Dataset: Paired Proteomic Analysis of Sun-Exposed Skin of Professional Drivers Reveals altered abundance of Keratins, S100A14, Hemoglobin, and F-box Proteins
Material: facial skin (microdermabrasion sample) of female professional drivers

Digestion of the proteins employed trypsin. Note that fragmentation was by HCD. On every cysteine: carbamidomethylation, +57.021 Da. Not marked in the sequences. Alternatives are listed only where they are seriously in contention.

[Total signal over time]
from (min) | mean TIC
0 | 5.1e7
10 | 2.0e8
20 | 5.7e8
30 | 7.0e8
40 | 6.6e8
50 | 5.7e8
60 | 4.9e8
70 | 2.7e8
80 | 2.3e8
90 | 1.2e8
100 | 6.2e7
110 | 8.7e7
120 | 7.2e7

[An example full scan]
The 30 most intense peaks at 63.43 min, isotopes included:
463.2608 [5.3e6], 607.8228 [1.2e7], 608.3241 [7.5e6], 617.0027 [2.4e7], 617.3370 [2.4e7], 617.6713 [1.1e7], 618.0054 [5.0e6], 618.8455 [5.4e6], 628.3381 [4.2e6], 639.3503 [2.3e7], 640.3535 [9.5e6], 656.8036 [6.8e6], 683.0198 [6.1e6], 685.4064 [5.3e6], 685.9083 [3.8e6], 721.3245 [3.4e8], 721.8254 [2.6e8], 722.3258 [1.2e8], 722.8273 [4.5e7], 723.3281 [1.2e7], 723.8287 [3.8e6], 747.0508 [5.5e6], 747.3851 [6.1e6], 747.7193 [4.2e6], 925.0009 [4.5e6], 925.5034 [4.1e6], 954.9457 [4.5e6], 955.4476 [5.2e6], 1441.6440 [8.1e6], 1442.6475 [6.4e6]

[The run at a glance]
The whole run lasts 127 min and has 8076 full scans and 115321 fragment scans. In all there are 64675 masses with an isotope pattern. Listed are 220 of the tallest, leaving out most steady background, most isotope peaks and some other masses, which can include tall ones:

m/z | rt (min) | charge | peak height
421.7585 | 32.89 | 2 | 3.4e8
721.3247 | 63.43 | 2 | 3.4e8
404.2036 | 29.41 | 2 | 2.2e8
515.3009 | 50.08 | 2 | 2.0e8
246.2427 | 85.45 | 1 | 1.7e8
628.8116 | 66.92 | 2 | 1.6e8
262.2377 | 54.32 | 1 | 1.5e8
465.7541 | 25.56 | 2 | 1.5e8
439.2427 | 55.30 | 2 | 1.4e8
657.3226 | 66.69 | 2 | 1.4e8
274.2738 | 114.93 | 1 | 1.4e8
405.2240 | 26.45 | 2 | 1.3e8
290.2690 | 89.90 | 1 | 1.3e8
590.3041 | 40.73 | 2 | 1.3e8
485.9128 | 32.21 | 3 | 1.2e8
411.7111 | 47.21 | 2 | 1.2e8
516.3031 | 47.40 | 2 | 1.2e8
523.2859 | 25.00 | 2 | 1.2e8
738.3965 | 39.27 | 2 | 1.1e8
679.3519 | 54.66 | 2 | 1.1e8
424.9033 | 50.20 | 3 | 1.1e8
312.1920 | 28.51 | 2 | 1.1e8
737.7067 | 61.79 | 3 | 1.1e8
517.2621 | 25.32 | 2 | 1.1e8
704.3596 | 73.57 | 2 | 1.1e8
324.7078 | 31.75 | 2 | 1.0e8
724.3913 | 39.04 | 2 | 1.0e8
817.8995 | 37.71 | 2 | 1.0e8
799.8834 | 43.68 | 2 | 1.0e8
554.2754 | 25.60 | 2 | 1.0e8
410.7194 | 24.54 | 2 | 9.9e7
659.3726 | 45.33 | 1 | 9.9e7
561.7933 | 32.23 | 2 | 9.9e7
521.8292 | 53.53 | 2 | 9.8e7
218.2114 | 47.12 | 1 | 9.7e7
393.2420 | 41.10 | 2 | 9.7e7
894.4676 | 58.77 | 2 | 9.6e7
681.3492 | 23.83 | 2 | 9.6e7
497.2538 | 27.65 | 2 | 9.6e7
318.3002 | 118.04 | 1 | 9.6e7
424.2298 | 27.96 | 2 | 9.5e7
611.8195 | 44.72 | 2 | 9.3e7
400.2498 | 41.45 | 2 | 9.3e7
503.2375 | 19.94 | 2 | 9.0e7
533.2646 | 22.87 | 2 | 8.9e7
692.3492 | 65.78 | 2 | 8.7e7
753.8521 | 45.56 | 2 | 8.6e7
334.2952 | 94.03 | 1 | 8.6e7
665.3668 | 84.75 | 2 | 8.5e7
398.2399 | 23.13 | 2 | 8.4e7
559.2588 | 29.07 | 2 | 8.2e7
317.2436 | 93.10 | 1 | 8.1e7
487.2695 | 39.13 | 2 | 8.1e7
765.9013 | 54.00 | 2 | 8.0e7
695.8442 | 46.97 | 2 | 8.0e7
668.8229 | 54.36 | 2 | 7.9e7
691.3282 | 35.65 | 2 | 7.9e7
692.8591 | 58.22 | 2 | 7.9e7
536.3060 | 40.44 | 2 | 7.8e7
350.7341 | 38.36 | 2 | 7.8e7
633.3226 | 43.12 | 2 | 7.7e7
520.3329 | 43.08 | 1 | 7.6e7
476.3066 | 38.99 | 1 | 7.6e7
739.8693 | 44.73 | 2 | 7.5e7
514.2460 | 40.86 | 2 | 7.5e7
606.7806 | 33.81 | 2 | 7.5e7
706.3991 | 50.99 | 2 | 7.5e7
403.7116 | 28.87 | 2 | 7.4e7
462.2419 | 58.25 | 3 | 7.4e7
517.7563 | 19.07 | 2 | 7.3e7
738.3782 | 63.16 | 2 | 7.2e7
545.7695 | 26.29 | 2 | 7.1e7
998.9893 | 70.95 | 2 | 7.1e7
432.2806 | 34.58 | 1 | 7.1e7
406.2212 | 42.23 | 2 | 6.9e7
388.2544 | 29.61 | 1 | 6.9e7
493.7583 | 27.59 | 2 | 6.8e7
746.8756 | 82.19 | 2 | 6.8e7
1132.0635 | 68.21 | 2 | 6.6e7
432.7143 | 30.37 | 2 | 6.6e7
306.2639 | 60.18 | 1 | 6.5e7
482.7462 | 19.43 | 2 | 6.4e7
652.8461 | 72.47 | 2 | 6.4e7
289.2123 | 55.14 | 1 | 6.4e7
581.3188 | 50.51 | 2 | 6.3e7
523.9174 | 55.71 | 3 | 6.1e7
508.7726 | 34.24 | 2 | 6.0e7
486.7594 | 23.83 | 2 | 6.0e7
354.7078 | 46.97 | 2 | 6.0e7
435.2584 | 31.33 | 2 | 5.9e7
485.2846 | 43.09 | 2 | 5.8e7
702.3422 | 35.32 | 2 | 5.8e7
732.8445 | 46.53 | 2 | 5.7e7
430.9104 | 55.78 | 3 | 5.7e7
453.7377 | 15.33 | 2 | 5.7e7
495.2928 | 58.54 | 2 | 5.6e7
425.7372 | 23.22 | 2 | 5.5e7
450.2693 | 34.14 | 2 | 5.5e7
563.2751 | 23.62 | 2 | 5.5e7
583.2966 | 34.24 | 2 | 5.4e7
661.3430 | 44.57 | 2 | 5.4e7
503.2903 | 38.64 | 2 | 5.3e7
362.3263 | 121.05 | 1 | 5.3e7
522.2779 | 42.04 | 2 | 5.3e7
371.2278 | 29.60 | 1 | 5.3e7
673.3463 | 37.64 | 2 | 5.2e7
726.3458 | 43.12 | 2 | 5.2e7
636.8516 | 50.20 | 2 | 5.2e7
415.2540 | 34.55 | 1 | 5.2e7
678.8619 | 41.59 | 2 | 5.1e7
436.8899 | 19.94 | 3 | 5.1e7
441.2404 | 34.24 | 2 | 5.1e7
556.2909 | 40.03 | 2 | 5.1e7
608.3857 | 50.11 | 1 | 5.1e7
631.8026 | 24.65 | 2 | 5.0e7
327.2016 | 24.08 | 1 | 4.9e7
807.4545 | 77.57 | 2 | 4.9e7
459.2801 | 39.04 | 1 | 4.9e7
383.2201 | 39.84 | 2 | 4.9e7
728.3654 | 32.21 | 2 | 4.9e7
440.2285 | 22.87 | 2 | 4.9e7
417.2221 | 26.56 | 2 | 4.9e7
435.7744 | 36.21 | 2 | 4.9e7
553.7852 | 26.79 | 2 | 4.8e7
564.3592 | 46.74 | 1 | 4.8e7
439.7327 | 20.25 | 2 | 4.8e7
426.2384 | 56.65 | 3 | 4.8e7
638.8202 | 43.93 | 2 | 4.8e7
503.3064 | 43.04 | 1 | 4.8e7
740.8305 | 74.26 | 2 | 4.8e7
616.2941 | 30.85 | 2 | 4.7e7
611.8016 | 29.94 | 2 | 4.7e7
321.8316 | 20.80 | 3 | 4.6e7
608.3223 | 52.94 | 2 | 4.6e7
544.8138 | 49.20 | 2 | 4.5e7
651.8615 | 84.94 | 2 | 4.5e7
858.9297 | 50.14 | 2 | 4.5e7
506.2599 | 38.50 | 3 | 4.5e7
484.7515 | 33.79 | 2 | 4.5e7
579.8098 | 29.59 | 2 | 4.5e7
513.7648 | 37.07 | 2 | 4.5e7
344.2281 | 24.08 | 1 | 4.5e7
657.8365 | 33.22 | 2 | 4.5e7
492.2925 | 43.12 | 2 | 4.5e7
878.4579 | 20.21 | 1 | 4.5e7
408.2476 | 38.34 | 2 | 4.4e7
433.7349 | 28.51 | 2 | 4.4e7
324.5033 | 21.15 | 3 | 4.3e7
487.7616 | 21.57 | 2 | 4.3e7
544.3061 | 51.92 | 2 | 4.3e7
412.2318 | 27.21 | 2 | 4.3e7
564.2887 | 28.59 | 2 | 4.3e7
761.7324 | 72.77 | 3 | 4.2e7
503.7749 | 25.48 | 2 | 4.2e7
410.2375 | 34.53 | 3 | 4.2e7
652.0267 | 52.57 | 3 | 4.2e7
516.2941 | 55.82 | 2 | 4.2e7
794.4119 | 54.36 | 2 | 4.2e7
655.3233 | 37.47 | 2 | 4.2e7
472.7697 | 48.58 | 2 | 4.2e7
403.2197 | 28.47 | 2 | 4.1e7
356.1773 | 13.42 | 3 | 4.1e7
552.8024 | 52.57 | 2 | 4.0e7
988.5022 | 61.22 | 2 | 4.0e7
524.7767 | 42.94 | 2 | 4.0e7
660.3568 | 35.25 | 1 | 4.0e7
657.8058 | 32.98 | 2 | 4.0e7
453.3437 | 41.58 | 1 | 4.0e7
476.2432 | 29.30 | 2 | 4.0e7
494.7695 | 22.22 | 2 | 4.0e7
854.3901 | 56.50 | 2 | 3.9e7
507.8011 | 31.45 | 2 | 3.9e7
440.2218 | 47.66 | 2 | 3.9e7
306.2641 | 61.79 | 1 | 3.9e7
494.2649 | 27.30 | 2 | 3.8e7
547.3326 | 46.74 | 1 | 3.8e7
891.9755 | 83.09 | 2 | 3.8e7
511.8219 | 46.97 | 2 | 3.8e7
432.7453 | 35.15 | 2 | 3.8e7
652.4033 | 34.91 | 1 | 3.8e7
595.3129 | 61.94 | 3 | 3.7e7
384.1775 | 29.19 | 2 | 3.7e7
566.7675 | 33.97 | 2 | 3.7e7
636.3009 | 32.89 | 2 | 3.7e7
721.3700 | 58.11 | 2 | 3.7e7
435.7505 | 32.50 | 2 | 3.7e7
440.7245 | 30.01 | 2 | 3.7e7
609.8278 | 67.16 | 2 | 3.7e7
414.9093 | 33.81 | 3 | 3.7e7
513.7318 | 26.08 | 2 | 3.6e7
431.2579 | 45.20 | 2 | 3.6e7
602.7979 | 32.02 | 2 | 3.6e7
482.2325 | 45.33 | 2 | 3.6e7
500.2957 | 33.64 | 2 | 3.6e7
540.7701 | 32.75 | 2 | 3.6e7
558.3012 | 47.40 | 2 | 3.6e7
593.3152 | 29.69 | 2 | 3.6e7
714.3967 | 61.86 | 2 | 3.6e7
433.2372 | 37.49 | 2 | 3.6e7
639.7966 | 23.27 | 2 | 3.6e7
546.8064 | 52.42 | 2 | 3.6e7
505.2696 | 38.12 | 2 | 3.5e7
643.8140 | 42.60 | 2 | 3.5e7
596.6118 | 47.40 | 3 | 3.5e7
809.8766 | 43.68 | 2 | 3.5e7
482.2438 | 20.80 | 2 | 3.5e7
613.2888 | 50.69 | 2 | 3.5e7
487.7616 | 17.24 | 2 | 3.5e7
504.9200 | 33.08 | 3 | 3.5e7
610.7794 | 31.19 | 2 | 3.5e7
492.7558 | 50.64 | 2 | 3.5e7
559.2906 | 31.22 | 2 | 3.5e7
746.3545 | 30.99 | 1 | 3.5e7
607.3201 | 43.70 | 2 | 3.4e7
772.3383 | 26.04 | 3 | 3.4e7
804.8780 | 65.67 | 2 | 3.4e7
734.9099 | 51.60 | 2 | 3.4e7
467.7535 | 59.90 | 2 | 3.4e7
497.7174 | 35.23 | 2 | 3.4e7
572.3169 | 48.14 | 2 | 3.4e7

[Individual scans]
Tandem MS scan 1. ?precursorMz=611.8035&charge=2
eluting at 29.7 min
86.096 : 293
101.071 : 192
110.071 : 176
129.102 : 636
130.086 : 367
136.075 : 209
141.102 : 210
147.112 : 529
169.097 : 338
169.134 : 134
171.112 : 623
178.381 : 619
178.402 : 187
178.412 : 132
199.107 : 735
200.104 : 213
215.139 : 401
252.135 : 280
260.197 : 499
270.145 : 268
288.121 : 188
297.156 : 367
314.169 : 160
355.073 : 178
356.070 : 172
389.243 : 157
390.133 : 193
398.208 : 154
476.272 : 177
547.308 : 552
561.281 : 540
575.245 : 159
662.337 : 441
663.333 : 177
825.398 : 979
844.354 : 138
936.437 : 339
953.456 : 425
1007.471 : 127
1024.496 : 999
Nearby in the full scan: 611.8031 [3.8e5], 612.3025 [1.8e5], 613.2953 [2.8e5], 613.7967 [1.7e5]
Assignments: [(147.112, "y1"), (260.197, "y2"), (389.243, "y3"), (476.272, "y4"), (547.308, "y5"), (662.337, "y6"), (825.398, "y7"), (953.456, "y8"), (1024.496, "y9"), (561.281, "y10(2+)"), (199.107, "b2"), (270.145, "b3"), (398.208, "b4"), (129.102, "y1-H2O"), (130.086, "y1-NH3"), (936.437, "y8-NH3"), (1007.471, "y9-NH3"), (252.135, "b3-H2O"), (171.112, "a2"), (141.102, "int PA-CO"), (169.097, "int PA"), (200.104, "int AQ"), (288.121, "int ASE"), (297.156, "int PAQ"), (575.245, "int PAQYD"), (86.096, "imm L/I"), (101.071, "imm Q"), (136.075, "imm Y")]
Possible identities:
  TPAQYDASELK [99%]

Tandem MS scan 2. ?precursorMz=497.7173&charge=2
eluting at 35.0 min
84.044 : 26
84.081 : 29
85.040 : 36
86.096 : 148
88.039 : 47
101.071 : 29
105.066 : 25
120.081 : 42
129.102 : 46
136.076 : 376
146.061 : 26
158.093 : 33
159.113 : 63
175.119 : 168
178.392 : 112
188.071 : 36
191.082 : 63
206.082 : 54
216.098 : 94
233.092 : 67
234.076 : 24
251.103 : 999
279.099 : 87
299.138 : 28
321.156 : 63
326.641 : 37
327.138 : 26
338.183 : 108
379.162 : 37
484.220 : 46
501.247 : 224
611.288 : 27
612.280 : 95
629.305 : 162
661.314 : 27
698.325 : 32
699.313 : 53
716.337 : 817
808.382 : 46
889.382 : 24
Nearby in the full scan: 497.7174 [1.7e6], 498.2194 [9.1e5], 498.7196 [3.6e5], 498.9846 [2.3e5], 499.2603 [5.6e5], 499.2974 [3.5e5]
Assignments: [(175.119, "y1"), (338.183, "y2"), (501.247, "y3"), (629.305, "y4"), (716.337, "y5"), (279.099, "b2"), (158.093, "y1-NH3"), (321.156, "y2-NH3"), (484.220, "y3-NH3"), (612.280, "y4-NH3"), (698.325, "y5-H2O"), (699.313, "y5-NH3"), (88.039, "a1"), (251.103, "a2"), (216.098, "int SQ"), (379.162, "int YSQ"), (84.044, "imm Q-NH3"), (101.071, "imm Q"), (136.076, "imm Y")]
Possible identities:
  DYSQYYR [99%]

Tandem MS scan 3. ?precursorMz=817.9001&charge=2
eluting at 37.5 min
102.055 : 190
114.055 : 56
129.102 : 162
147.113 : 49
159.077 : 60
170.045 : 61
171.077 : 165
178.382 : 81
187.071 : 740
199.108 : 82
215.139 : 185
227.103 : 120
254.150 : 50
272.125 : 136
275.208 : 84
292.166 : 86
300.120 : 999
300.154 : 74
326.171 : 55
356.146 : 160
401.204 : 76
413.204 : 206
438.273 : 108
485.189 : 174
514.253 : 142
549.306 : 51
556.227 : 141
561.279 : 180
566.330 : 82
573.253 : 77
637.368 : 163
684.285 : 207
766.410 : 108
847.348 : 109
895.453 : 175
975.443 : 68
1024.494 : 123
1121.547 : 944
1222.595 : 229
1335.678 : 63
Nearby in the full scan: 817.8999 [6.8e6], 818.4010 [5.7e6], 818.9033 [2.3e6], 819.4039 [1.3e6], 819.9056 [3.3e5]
Assignments: [(147.113, "y1"), (275.208, "y2"), (438.273, "y3"), (566.330, "y4"), (637.368, "y5"), (766.410, "y6"), (895.453, "y7"), (1024.494, "y8"), (1121.547, "y9"), (561.279, "y9(2+)"), (1222.595, "y10"), (1335.678, "y11"), (114.055, "b1"), (171.077, "b2"), (300.120, "b3"), (413.204, "b4"), (514.253, "b5"), (129.102, "y1-H2O"), (549.306, "y4-NH3"), (272.125, "a3"), (159.077, "int GE-CO"), (187.071, "int GE"), (199.108, "int TP"), (215.139, "int LT"), (227.103, "int PE"), (292.166, "int YK"), (300.154, "int GEL"), (356.146, "int PEE"), (401.204, "int GELT"), (485.189, "int PEEE"), (556.227, "int PEEEA"), (684.285, "int PEEEAQ"), (102.055, "imm E")]
Possible identities:
  [+42.0106]-AGELTPEEEAQYKK [99%]

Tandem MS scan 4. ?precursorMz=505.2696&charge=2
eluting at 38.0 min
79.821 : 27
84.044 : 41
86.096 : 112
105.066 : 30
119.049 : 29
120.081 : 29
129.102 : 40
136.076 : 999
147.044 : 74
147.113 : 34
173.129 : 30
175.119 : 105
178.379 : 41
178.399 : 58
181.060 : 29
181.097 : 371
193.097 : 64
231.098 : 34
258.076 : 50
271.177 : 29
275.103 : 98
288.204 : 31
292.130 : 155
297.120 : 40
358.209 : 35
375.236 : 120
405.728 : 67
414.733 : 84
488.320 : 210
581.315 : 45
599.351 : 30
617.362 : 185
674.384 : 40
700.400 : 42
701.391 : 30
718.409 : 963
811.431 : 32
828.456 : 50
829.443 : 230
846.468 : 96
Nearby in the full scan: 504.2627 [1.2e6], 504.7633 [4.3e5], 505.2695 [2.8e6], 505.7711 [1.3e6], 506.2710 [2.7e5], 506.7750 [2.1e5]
Assignments: [(175.119, "y1"), (288.204, "y2"), (375.236, "y3"), (488.320, "y4"), (617.362, "y5"), (718.409, "y6"), (846.468, "y7"), (292.130, "b2"), (271.177, "y2-NH3"), (358.209, "y3-NH3"), (599.351, "y5-H2O"), (700.400, "y6-H2O"), (701.391, "y6-NH3"), (828.456, "y7-H2O"), (829.443, "y7-NH3"), (414.733, "y7-H2O(2+)"), (275.103, "b2-NH3"), (231.098, "int TE"), (84.044, "imm E-H2O"), (86.096, "imm L/I"), (136.076, "imm Y")]
Possible identities:
  YQTELSLR [99%]

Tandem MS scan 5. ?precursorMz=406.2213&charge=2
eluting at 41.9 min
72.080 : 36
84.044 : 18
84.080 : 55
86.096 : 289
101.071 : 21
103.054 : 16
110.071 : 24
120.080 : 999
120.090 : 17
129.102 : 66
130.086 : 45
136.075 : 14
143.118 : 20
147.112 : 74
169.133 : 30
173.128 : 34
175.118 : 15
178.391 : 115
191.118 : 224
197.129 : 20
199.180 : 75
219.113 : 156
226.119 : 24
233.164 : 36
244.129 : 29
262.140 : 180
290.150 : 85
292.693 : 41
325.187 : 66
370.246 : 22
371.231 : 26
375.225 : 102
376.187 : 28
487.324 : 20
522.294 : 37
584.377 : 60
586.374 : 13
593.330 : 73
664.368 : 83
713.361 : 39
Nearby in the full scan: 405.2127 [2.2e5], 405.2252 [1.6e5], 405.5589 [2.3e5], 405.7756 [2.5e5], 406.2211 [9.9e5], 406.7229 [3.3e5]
Assignments: [(147.112, "y1"), (262.140, "y2"), (375.225, "y3"), (522.294, "y4"), (593.330, "y5"), (664.368, "y6"), (219.113, "b2"), (290.150, "b3"), (129.102, "y1-H2O"), (130.086, "y1-NH3"), (244.129, "y2-H2O"), (191.118, "a2"), (376.187, "int FID"), (84.080, "imm K-NH3"), (86.096, "imm L/I"), (120.080, "imm F")]
Possible identities:
  FAAFIDK [99%]

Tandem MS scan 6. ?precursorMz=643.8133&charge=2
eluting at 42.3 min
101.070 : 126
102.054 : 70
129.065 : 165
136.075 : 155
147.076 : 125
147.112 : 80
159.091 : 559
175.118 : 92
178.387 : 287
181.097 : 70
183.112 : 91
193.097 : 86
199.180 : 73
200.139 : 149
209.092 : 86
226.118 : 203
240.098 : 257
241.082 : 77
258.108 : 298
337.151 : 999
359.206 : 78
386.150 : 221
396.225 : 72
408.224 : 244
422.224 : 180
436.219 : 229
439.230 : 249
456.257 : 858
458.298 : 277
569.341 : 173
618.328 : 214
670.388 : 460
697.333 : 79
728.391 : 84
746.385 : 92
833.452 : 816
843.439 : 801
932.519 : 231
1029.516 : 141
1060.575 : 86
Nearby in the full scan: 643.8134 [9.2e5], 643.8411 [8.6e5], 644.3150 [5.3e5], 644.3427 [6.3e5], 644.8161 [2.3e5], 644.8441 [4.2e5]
Assignments: [(147.112, "y1"), (458.298, "y4"), (618.328, "y5"), (746.385, "y6"), (843.439, "y7"), (422.224, "y7(2+)"), (1029.516, "y8"), (258.108, "b2"), (240.098, "b2-H2O"), (241.082, "b2-NH3"), (102.054, "a1"), (386.150, "int PQC"), (697.333, "int PQCPTI"), (101.070, "imm Q"), (159.091, "imm W")]
Possible identities:
  EQWPQCPTIK [99%]

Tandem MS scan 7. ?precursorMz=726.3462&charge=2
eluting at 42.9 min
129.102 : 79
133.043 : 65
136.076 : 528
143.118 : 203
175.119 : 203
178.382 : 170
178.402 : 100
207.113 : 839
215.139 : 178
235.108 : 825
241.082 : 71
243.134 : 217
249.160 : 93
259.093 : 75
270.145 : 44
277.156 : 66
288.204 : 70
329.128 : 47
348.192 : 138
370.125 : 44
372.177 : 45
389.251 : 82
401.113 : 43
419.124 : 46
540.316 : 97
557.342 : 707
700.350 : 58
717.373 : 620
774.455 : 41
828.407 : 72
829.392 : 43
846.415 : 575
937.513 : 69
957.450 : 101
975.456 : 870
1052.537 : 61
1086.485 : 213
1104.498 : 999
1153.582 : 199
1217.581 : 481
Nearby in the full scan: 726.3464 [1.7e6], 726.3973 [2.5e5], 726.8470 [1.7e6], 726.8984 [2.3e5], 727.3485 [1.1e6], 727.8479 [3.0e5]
Assignments: [(175.119, "y1"), (288.204, "y2"), (389.251, "y3"), (557.342, "y5"), (717.373, "y6"), (846.415, "y7"), (975.456, "y8"), (1104.498, "y9"), (1217.581, "y10"), (235.108, "b2"), (348.192, "b3"), (540.316, "y5-NH3"), (700.350, "y6-NH3"), (828.407, "y7-H2O"), (829.392, "y7-NH3"), (957.450, "y8-H2O"), (1086.485, "y9-H2O"), (207.113, "a2"), (215.139, "int TL"), (241.082, "int EE-H2O"), (243.134, "int LE"), (249.160, "int YL-CO"), (259.093, "int EE"), (270.145, "int PAT"), (277.156, "int YL"), (329.128, "int CPA"), (372.177, "int LEE"), (401.113, "int EEC-H2O"), (419.124, "int EEC"), (133.043, "imm C(cam)"), (136.076, "imm Y")]
Possible identities:
  AYLEEECPATLR [99%]

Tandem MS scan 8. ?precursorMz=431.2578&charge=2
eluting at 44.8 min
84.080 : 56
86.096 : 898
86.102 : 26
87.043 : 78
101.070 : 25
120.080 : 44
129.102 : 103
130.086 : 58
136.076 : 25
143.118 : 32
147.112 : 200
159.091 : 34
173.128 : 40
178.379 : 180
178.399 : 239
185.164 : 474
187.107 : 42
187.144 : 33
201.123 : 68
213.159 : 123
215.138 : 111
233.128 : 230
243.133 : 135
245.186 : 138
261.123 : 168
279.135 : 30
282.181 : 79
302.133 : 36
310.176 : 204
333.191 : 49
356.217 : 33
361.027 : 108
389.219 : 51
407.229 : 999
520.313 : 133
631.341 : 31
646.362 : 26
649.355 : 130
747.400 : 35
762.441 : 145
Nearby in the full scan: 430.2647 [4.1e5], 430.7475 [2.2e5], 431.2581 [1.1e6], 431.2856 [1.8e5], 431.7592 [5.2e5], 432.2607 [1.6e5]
Assignments: [(147.112, "y1"), (310.176, "y2"), (407.229, "y3"), (520.313, "y4"), (649.355, "y5"), (762.441, "y6"), (213.159, "b2"), (129.102, "y1-H2O"), (130.086, "y1-NH3"), (389.219, "y3-H2O"), (631.341, "y5-H2O"), (185.164, "a2"), (215.138, "int LE-CO"), (233.128, "int PY-CO"), (243.133, "int LE"), (261.123, "int PY"), (356.217, "int LEI"), (84.080, "imm K-NH3"), (86.096, "imm L/I"), (136.076, "imm Y")]
Possible identities:
  VLEIPYK [99%]

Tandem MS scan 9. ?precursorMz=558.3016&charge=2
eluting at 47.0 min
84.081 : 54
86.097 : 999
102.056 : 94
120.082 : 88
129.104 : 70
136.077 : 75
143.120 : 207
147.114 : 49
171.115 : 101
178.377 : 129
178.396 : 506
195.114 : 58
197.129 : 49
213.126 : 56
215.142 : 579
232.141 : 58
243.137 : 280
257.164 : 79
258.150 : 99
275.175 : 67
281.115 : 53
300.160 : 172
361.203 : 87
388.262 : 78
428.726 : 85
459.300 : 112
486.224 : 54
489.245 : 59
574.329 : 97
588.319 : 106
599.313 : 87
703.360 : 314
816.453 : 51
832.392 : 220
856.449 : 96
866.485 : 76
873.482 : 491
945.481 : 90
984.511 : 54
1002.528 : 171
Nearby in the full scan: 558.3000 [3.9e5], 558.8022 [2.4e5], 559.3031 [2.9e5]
Assignments: [(147.114, "y1"), (275.175, "y2"), (388.262, "y3"), (459.300, "y4"), (574.329, "y5"), (816.453, "y7"), (873.482, "y8"), (1002.528, "y9"), (243.137, "b2"), (300.160, "b3"), (129.104, "y1-H2O"), (257.164, "y2-H2O"), (258.150, "y2-NH3"), (856.449, "y8-NH3"), (428.726, "y8-NH3(2+)"), (984.511, "y9-H2O"), (215.142, "a2"), (143.120, "int GL-CO"), (171.115, "int GL"), (84.081, "imm K-NH3"), (86.097, "imm L/I"), (102.056, "imm E")]
Possible identities:
  LEGLEDALQK [99%]

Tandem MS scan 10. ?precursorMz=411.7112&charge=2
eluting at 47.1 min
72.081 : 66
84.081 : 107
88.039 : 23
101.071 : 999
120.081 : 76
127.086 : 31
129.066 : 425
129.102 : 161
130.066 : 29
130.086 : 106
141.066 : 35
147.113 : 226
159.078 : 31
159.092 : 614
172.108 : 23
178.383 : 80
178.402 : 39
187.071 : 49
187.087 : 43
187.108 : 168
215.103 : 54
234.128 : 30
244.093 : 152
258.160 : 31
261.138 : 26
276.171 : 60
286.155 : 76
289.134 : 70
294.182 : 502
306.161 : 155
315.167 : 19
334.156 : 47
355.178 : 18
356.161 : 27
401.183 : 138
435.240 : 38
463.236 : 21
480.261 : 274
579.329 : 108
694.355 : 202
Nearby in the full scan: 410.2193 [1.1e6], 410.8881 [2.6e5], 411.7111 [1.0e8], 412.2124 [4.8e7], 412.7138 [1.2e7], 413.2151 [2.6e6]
Assignments: [(147.113, "y1"), (294.182, "y2"), (480.261, "y3"), (579.329, "y4"), (694.355, "y5"), (129.066, "b2"), (244.093, "b3"), (129.102, "y1-H2O"), (130.086, "y1-NH3"), (276.171, "y2-H2O"), (463.236, "y3-NH3"), (101.071, "a2"), (159.078, "int AD-CO"), (187.071, "int AD"), (187.108, "int DV-CO"), (215.103, "int DV"), (258.160, "int VW-CO"), (286.155, "int VW"), (306.161, "int WF-CO"), (334.156, "int WF"), (401.183, "int DVW"), (72.081, "imm V"), (84.081, "imm K-NH3"), (88.039, "imm D"), (120.081, "imm F"), (159.092, "imm W")]
Possible identities:
  GADVWFK [99%]

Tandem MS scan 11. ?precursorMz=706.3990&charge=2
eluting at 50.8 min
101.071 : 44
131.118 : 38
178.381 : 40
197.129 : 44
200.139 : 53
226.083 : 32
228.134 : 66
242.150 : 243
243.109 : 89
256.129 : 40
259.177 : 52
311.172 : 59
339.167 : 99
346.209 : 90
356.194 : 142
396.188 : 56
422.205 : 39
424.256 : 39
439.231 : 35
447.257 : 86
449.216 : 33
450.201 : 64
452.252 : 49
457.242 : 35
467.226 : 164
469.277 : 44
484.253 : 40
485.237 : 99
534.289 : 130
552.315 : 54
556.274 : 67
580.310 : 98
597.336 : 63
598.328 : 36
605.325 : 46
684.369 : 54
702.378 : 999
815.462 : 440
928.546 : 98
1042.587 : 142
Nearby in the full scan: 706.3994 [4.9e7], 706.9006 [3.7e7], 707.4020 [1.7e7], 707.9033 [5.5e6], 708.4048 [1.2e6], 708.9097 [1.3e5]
Assignments: [(346.209, "y4"), (447.257, "y5"), (534.289, "y6"), (605.325, "y7"), (702.378, "y8"), (815.462, "y9"), (928.546, "y10"), (1042.587, "y11"), (242.150, "b3"), (484.253, "b5"), (597.336, "b6"), (200.139, "y2-H2O"), (684.369, "y8-H2O"), (467.226, "b5-NH3"), (580.310, "b6-NH3"), (101.071, "a2"), (228.134, "int NI"), (243.109, "int QN"), (256.129, "int PAS"), (356.194, "int LQN"), (469.277, "int LQNI"), (485.237, "int PASTGA")]
Possible identities:
  GALQNIIPASTGAAK [99%]

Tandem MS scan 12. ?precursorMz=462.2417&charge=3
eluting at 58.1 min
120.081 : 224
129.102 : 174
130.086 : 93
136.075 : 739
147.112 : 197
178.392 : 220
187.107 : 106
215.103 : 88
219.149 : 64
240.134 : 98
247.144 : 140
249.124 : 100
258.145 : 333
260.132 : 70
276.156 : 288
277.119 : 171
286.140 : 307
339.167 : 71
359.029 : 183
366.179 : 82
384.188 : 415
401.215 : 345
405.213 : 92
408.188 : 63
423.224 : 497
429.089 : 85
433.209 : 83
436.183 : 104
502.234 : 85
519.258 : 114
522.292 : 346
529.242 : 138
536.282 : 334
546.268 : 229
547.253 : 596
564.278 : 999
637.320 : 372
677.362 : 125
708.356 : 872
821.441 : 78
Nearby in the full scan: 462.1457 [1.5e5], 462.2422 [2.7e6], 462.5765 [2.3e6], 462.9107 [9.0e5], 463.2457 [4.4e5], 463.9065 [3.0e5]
Assignments: [(147.112, "y1"), (276.156, "y2"), (423.224, "y3"), (522.292, "y4"), (637.320, "y5"), (708.356, "y6"), (821.441, "y7"), (401.215, "b4"), (564.278, "b5"), (677.362, "b6"), (129.102, "y1-H2O"), (130.086, "y1-NH3"), (258.145, "y2-H2O"), (405.213, "y3-H2O"), (384.188, "b4-NH3"), (546.268, "b5-H2O"), (547.253, "b5-NH3"), (536.282, "a5"), (187.107, "int DV-CO"), (215.103, "int DV"), (219.149, "int VF-CO"), (247.144, "int VF"), (249.124, "int FE-CO"), (277.119, "int FE"), (286.140, "int ADV"), (433.209, "int ADVF"), (436.183, "int GTNY"), (120.081, "imm F"), (136.075, "imm Y")]
Possible identities:
  KGTNYLADVFEK [99%]

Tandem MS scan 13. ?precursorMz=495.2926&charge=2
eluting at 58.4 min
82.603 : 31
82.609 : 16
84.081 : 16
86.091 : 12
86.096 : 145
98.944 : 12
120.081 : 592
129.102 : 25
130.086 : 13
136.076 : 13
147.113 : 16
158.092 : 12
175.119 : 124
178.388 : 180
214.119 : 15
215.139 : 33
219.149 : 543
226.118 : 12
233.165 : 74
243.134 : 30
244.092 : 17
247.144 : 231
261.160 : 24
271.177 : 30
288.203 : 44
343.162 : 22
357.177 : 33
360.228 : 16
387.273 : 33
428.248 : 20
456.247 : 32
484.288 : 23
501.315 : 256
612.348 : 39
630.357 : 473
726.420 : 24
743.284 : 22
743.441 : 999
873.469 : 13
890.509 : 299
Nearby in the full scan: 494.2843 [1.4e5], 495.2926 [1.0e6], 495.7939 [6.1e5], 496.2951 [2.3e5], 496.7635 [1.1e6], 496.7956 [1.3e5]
Assignments: [(175.119, "y1"), (288.203, "y2"), (387.273, "y3"), (501.315, "y4"), (630.357, "y5"), (743.441, "y6"), (890.509, "y7"), (247.144, "b2"), (360.228, "b3"), (158.092, "y1-NH3"), (271.177, "y2-NH3"), (484.288, "y4-NH3"), (612.348, "y5-H2O"), (726.420, "y6-NH3"), (219.149, "a2"), (214.119, "int NV"), (215.139, "int LE-CO"), (233.165, "int FL-CO"), (243.134, "int LE"), (244.092, "int EN"), (261.160, "int FL"), (343.162, "int ENV"), (357.177, "int LEN"), (456.247, "int LENV"), (86.096, "imm L/I"), (120.081, "imm F")]
Possible identities:
  VFLENVIR [99%]

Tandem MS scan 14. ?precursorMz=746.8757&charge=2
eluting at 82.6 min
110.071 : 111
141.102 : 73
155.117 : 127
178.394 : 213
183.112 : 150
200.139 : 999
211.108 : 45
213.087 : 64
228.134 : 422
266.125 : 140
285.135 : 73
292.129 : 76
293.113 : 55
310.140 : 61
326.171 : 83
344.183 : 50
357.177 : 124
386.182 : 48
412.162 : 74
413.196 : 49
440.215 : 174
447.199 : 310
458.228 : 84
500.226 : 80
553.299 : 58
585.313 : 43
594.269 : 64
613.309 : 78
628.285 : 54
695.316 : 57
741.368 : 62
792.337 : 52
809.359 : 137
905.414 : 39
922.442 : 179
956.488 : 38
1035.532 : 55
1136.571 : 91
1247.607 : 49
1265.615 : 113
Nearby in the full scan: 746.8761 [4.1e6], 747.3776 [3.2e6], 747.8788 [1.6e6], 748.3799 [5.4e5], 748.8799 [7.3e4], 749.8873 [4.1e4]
Assignments: [(310.140, "y2"), (447.199, "y3"), (594.269, "y4"), (695.316, "y5"), (809.359, "y6"), (922.442, "y7"), (1035.532, "y8"), (1136.571, "y9"), (1265.615, "y10"), (228.134, "b2"), (357.177, "b3"), (458.228, "b4"), (292.129, "y2-H2O"), (293.113, "y2-NH3"), (792.337, "y6-NH3"), (905.414, "y7-NH3"), (1247.607, "y10-H2O"), (211.108, "b2-NH3"), (440.215, "b4-H2O"), (553.299, "b5-H2O"), (200.139, "a2"), (266.125, "int HQ"), (285.135, "int FH"), (326.171, "int IET-H2O"), (344.183, "int IET"), (386.182, "int TFH"), (413.196, "int FHQ"), (500.226, "int NTFH"), (110.071, "imm H")]
Possible identities:
  NIETIINTFHQY [99%]

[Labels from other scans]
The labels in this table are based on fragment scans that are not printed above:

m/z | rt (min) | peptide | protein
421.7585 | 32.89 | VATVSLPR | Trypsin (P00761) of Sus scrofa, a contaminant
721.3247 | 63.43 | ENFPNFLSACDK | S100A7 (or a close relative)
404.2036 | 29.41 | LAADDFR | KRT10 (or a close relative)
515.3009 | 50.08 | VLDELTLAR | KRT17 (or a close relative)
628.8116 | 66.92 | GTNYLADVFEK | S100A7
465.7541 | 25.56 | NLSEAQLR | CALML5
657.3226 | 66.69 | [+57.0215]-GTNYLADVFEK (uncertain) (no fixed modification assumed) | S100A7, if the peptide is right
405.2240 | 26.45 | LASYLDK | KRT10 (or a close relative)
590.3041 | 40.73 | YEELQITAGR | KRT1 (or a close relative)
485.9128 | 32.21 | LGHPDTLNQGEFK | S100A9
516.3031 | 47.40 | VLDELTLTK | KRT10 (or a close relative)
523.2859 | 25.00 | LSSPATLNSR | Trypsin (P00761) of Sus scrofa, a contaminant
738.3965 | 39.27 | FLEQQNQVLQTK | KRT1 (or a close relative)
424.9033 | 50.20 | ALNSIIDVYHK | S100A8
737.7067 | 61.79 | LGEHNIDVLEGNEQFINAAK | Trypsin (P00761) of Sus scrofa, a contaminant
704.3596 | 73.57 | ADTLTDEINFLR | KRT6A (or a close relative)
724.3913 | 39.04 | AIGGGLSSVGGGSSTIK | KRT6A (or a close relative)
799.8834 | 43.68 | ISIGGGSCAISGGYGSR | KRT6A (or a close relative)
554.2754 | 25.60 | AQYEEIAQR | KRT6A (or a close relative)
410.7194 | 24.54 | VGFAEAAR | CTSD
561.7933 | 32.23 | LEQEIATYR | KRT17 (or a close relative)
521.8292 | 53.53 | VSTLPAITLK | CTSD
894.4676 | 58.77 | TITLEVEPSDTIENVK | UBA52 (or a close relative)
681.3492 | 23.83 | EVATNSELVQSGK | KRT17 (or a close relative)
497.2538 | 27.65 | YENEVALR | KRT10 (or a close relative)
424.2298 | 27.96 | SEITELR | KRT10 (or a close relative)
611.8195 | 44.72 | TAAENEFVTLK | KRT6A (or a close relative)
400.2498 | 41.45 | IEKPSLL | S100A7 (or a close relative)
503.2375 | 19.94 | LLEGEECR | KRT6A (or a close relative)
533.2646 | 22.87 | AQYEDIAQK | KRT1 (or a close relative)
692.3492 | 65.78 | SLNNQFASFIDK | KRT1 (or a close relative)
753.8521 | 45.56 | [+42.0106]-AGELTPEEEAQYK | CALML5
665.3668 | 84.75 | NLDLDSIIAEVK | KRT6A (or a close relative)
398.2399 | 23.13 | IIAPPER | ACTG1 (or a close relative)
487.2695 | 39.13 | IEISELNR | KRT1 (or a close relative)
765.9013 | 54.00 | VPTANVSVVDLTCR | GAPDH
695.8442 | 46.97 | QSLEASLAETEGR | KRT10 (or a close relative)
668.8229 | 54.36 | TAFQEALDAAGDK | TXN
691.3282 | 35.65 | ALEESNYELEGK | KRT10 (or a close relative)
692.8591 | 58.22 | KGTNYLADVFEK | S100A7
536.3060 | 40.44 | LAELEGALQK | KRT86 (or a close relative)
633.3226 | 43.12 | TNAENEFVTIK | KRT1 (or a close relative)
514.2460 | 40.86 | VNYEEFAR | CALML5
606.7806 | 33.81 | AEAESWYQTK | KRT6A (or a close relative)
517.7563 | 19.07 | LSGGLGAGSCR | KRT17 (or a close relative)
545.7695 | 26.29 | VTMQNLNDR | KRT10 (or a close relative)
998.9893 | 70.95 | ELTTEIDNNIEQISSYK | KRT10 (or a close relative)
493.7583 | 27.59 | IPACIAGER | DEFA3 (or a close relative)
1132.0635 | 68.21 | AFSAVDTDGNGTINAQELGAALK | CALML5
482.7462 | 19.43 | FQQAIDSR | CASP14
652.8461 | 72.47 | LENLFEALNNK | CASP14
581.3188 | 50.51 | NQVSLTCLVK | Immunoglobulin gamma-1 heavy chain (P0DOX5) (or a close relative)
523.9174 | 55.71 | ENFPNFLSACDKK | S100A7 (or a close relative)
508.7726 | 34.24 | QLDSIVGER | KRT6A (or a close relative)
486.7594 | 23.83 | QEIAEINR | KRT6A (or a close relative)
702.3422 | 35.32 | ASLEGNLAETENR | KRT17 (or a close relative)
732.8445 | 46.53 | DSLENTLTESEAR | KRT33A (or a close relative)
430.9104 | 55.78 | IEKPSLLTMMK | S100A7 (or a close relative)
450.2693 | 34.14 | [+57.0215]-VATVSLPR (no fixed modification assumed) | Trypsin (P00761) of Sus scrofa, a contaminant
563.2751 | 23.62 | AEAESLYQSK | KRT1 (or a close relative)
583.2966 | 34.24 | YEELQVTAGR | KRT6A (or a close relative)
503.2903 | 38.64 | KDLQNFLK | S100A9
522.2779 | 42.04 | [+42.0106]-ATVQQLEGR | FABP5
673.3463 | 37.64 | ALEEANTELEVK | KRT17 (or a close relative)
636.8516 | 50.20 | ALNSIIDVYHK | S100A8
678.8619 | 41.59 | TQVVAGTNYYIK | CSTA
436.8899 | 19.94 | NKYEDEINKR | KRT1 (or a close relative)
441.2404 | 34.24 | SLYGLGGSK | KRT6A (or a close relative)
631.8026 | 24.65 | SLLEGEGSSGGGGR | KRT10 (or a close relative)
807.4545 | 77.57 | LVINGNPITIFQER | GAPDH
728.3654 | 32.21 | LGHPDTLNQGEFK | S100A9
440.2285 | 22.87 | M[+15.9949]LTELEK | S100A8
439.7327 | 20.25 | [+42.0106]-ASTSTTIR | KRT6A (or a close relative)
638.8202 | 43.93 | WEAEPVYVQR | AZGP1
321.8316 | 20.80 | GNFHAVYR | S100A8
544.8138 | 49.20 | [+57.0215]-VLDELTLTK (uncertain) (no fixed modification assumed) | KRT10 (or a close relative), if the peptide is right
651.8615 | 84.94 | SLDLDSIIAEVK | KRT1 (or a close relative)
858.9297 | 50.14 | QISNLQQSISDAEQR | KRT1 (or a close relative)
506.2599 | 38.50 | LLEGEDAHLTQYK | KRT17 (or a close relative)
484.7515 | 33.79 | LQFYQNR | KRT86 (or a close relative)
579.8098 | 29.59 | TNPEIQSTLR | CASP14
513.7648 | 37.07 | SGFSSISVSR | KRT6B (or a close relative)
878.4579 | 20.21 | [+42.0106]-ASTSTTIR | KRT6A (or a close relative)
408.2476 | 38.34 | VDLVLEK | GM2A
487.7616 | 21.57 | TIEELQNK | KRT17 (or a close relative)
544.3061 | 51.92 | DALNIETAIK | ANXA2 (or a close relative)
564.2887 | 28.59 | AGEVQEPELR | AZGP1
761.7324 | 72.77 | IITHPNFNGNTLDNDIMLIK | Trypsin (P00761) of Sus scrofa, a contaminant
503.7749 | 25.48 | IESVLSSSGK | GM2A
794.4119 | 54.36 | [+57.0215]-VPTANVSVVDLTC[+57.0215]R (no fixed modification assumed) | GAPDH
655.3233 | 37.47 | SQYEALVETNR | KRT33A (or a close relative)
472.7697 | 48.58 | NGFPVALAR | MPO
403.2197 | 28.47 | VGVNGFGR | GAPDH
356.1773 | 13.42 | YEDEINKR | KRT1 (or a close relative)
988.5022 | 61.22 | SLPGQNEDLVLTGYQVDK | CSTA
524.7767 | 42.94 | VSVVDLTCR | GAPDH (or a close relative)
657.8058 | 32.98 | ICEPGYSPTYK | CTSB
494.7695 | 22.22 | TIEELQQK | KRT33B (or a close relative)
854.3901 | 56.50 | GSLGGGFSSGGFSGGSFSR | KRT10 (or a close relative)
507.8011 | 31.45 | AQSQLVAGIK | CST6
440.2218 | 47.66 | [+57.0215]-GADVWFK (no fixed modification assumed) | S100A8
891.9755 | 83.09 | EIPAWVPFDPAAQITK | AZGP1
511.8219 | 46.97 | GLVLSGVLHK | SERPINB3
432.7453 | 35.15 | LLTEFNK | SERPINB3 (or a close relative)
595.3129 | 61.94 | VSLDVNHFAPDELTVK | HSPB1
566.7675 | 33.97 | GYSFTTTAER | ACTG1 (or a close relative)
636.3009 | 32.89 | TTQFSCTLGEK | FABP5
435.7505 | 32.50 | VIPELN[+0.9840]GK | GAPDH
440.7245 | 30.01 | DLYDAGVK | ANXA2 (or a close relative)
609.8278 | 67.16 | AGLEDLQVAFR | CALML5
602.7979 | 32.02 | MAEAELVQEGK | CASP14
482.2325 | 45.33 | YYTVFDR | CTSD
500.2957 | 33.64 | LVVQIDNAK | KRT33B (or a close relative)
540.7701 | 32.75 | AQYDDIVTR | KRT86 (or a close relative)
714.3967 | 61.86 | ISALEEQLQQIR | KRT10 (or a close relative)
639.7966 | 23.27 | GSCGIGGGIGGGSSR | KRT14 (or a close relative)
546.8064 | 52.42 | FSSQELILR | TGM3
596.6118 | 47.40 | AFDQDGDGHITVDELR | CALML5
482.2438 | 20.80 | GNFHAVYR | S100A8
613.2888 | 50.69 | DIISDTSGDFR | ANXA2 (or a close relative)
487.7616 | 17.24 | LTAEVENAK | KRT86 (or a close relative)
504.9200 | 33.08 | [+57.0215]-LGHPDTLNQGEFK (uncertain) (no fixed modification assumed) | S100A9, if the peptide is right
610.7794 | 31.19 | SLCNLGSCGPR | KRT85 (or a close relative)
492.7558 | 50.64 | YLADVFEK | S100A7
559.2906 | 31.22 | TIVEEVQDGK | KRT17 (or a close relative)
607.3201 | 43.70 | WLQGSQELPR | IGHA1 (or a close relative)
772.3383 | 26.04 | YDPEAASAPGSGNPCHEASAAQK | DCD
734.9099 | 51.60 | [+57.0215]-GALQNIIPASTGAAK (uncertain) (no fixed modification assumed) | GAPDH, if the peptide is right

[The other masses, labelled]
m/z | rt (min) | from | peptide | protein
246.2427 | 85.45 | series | probably a PEG-type polymer or detergent, in a series with steps of C2H4O | -
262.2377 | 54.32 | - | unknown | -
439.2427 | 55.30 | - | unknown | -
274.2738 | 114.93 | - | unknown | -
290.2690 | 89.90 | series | probably a PEG-type polymer or detergent, in a series with steps of C2H4O | -
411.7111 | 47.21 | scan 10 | GADVWFK | S100A8
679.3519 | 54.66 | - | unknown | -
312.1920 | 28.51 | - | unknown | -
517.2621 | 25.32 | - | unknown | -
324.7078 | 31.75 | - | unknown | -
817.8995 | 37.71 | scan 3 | [+42.0106]-AGELTPEEEAQYKK | CALML5
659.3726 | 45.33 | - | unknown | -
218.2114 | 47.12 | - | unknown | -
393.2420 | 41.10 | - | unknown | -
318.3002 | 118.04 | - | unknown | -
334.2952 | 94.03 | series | probably a PEG-type polymer or detergent, in a series with steps of C2H4O | -
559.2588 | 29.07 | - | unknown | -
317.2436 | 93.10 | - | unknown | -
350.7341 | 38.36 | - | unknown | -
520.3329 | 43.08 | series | probably a PEG-type polymer or detergent, in a series with steps of C2H4O | -
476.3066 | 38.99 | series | probably a PEG-type polymer or detergent, in a series with steps of C2H4O | -
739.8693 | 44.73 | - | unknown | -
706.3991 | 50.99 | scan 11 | GALQNIIPASTGAAK | GAPDH
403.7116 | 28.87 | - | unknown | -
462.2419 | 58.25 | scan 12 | KGTNYLADVFEK | S100A7
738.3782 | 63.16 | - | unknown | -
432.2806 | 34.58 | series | probably a PEG-type polymer or detergent, in a series with steps of C2H4O | -
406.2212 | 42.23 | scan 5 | FAAFIDK | KRT86 (or a close relative)
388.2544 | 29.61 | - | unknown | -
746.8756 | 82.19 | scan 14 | NIETIINTFHQY | S100A9
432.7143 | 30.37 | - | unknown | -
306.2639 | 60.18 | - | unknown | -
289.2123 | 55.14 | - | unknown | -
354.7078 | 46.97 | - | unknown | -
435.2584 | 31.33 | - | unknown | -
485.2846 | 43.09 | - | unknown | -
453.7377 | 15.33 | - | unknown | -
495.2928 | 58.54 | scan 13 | VFLENVIR | H4C1
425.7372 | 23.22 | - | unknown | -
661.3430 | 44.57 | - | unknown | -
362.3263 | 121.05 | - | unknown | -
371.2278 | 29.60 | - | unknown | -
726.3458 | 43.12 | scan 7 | AYLEEECPATLR | AZGP1
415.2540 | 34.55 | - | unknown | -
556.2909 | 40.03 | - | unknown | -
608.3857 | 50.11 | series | probably a PEG-type polymer or detergent, in a series with steps of C2H4O | -
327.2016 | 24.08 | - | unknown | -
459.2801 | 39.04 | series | probably a PEG-type polymer or detergent, in a series with steps of C2H4O | -
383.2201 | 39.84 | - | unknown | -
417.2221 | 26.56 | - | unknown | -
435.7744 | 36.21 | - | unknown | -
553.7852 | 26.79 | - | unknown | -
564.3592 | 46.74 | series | probably a PEG-type polymer or detergent, in a series with steps of C2H4O | -
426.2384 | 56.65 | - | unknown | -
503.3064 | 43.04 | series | probably a PEG-type polymer or detergent, in a series with steps of C2H4O | -
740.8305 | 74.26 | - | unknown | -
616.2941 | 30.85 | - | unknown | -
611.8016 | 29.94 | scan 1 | TPAQYDASELK | ANXA2 (or a close relative)
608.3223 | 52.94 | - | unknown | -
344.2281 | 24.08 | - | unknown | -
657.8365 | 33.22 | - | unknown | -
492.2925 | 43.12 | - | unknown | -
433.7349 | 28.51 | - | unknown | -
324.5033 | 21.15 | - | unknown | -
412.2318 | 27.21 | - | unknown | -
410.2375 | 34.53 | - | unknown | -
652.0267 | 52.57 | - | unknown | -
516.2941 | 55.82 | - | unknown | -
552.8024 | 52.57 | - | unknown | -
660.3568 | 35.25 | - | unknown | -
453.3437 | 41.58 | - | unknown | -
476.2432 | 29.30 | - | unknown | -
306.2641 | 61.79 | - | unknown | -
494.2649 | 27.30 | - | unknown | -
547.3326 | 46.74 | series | probably a PEG-type polymer or detergent, in a series with steps of C2H4O | -
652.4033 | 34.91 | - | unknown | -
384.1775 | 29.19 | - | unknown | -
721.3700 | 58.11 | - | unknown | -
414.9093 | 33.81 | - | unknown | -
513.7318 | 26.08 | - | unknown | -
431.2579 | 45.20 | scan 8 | VLEIPYK | SERPINB3 (or a close relative)
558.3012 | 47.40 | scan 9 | LEGLEDALQK | KRT6A (or a close relative)
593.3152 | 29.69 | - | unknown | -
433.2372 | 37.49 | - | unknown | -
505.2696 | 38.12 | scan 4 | YQTELSLR | KRT31 (or a close relative)
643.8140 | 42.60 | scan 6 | EQWPQCPTIK | CTSB
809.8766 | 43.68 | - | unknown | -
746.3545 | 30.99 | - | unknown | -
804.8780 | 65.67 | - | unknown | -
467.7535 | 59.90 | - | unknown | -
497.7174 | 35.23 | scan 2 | DYSQYYR | KRT17 (or a close relative)
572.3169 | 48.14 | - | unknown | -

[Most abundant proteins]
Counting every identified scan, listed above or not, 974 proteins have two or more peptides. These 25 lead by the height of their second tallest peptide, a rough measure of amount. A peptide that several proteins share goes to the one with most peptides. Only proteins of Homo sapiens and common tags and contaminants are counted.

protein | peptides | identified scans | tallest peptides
Protein S100-A7 (S100A7, P31151) | 27 | 79 | 3.4e8 1.6e8 9.3e7
Keratin, type I cytoskeletal 10 (KRT10, P13645) | 67 | 142 | 2.2e8 1.5e8 1.3e8
Trypsin (P00761, Sus scrofa), a common contaminant | 18 | 45 | 3.4e8 1.2e8 1.1e8
Protein S100-A8 (S100A8, P05109) | 10 | 35 | 2.3e8 1.2e8 1.1e8
Keratin, type II cytoskeletal 1 (KRT1, P04264) | 72 | 170 | 1.3e8 1.1e8 1.0e8
Keratin, type II cytoskeletal 6A (KRT6A, P02538) | 60 | 130 | 1.1e8 1.0e8 1.0e8
Calmodulin-like protein 5 (CALML5, Q9NZT1) | 26 | 59 | 1.5e8 1.0e8 8.6e7
Keratin, type I cytoskeletal 17 (KRT17, Q04695) | 53 | 120 | 2.0e8 9.9e7 9.6e7
Cathepsin D (CTSD, P07339) | 31 | 69 | 9.9e7 9.8e7 7.6e7
Ubiquitin-ribosomal protein eL40 fusion protein (UBA52, P62987) (or a close relative) | 9 | 37 | 1.4e8 9.6e7 5.7e7
Protein S100-A9 (S100A9, P06702) | 19 | 49 | 1.2e8 7.8e7 6.8e7
Glyceraldehyde-3-phosphate dehydrogenase (GAPDH, P04406) | 36 | 70 | 8.0e7 7.5e7 4.9e7
Keratin, type II cuticular Hb6 (KRT86, O43790) | 55 | 116 | 7.8e7 6.9e7 4.5e7
Caspase-14 (CASP14, P31944) | 24 | 52 | 6.4e7 6.4e7 4.5e7
Keratin, type I cytoskeletal 14 (KRT14, P02533) | 29 | 63 | 6.7e7 5.2e7 3.6e7
Zinc-alpha-2-glycoprotein (AZGP1, P25311) | 32 | 58 | 5.2e7 4.8e7 4.3e7
Actin, cytoplasmic 2 (ACTG1, P63261) | 41 | 75 | 8.4e7 4.3e7 3.7e7
Annexin A2 (ANXA2, P07355) | 36 | 58 | 4.7e7 4.3e7 4.3e7
Keratin, type I cuticular Ha3-I (KRT33A, O76009) | 17 | 29 | 5.7e7 4.2e7 1.8e7
Ganglioside GM2 activator (GM2A, P17900) | 14 | 24 | 4.4e7 4.2e7 1.9e7
Keratin, type I cuticular Ha3-II (KRT33B, Q14525) | 45 | 79 | 1.0e8 4.0e7 3.6e7
Cystatin-A (CSTA, P01040) | 13 | 26 | 5.1e7 4.0e7 3.3e7
Serpin B3 (SERPINB3, P29508) | 42 | 70 | 3.8e7 3.8e7 3.8e7
Fatty acid-binding protein 5 (FABP5, Q01469) | 14 | 29 | 5.3e7 3.7e7 3.2e7
Cathepsin B (CTSB, P07858) | 20 | 38 | 4.0e7 3.5e7 1.6e7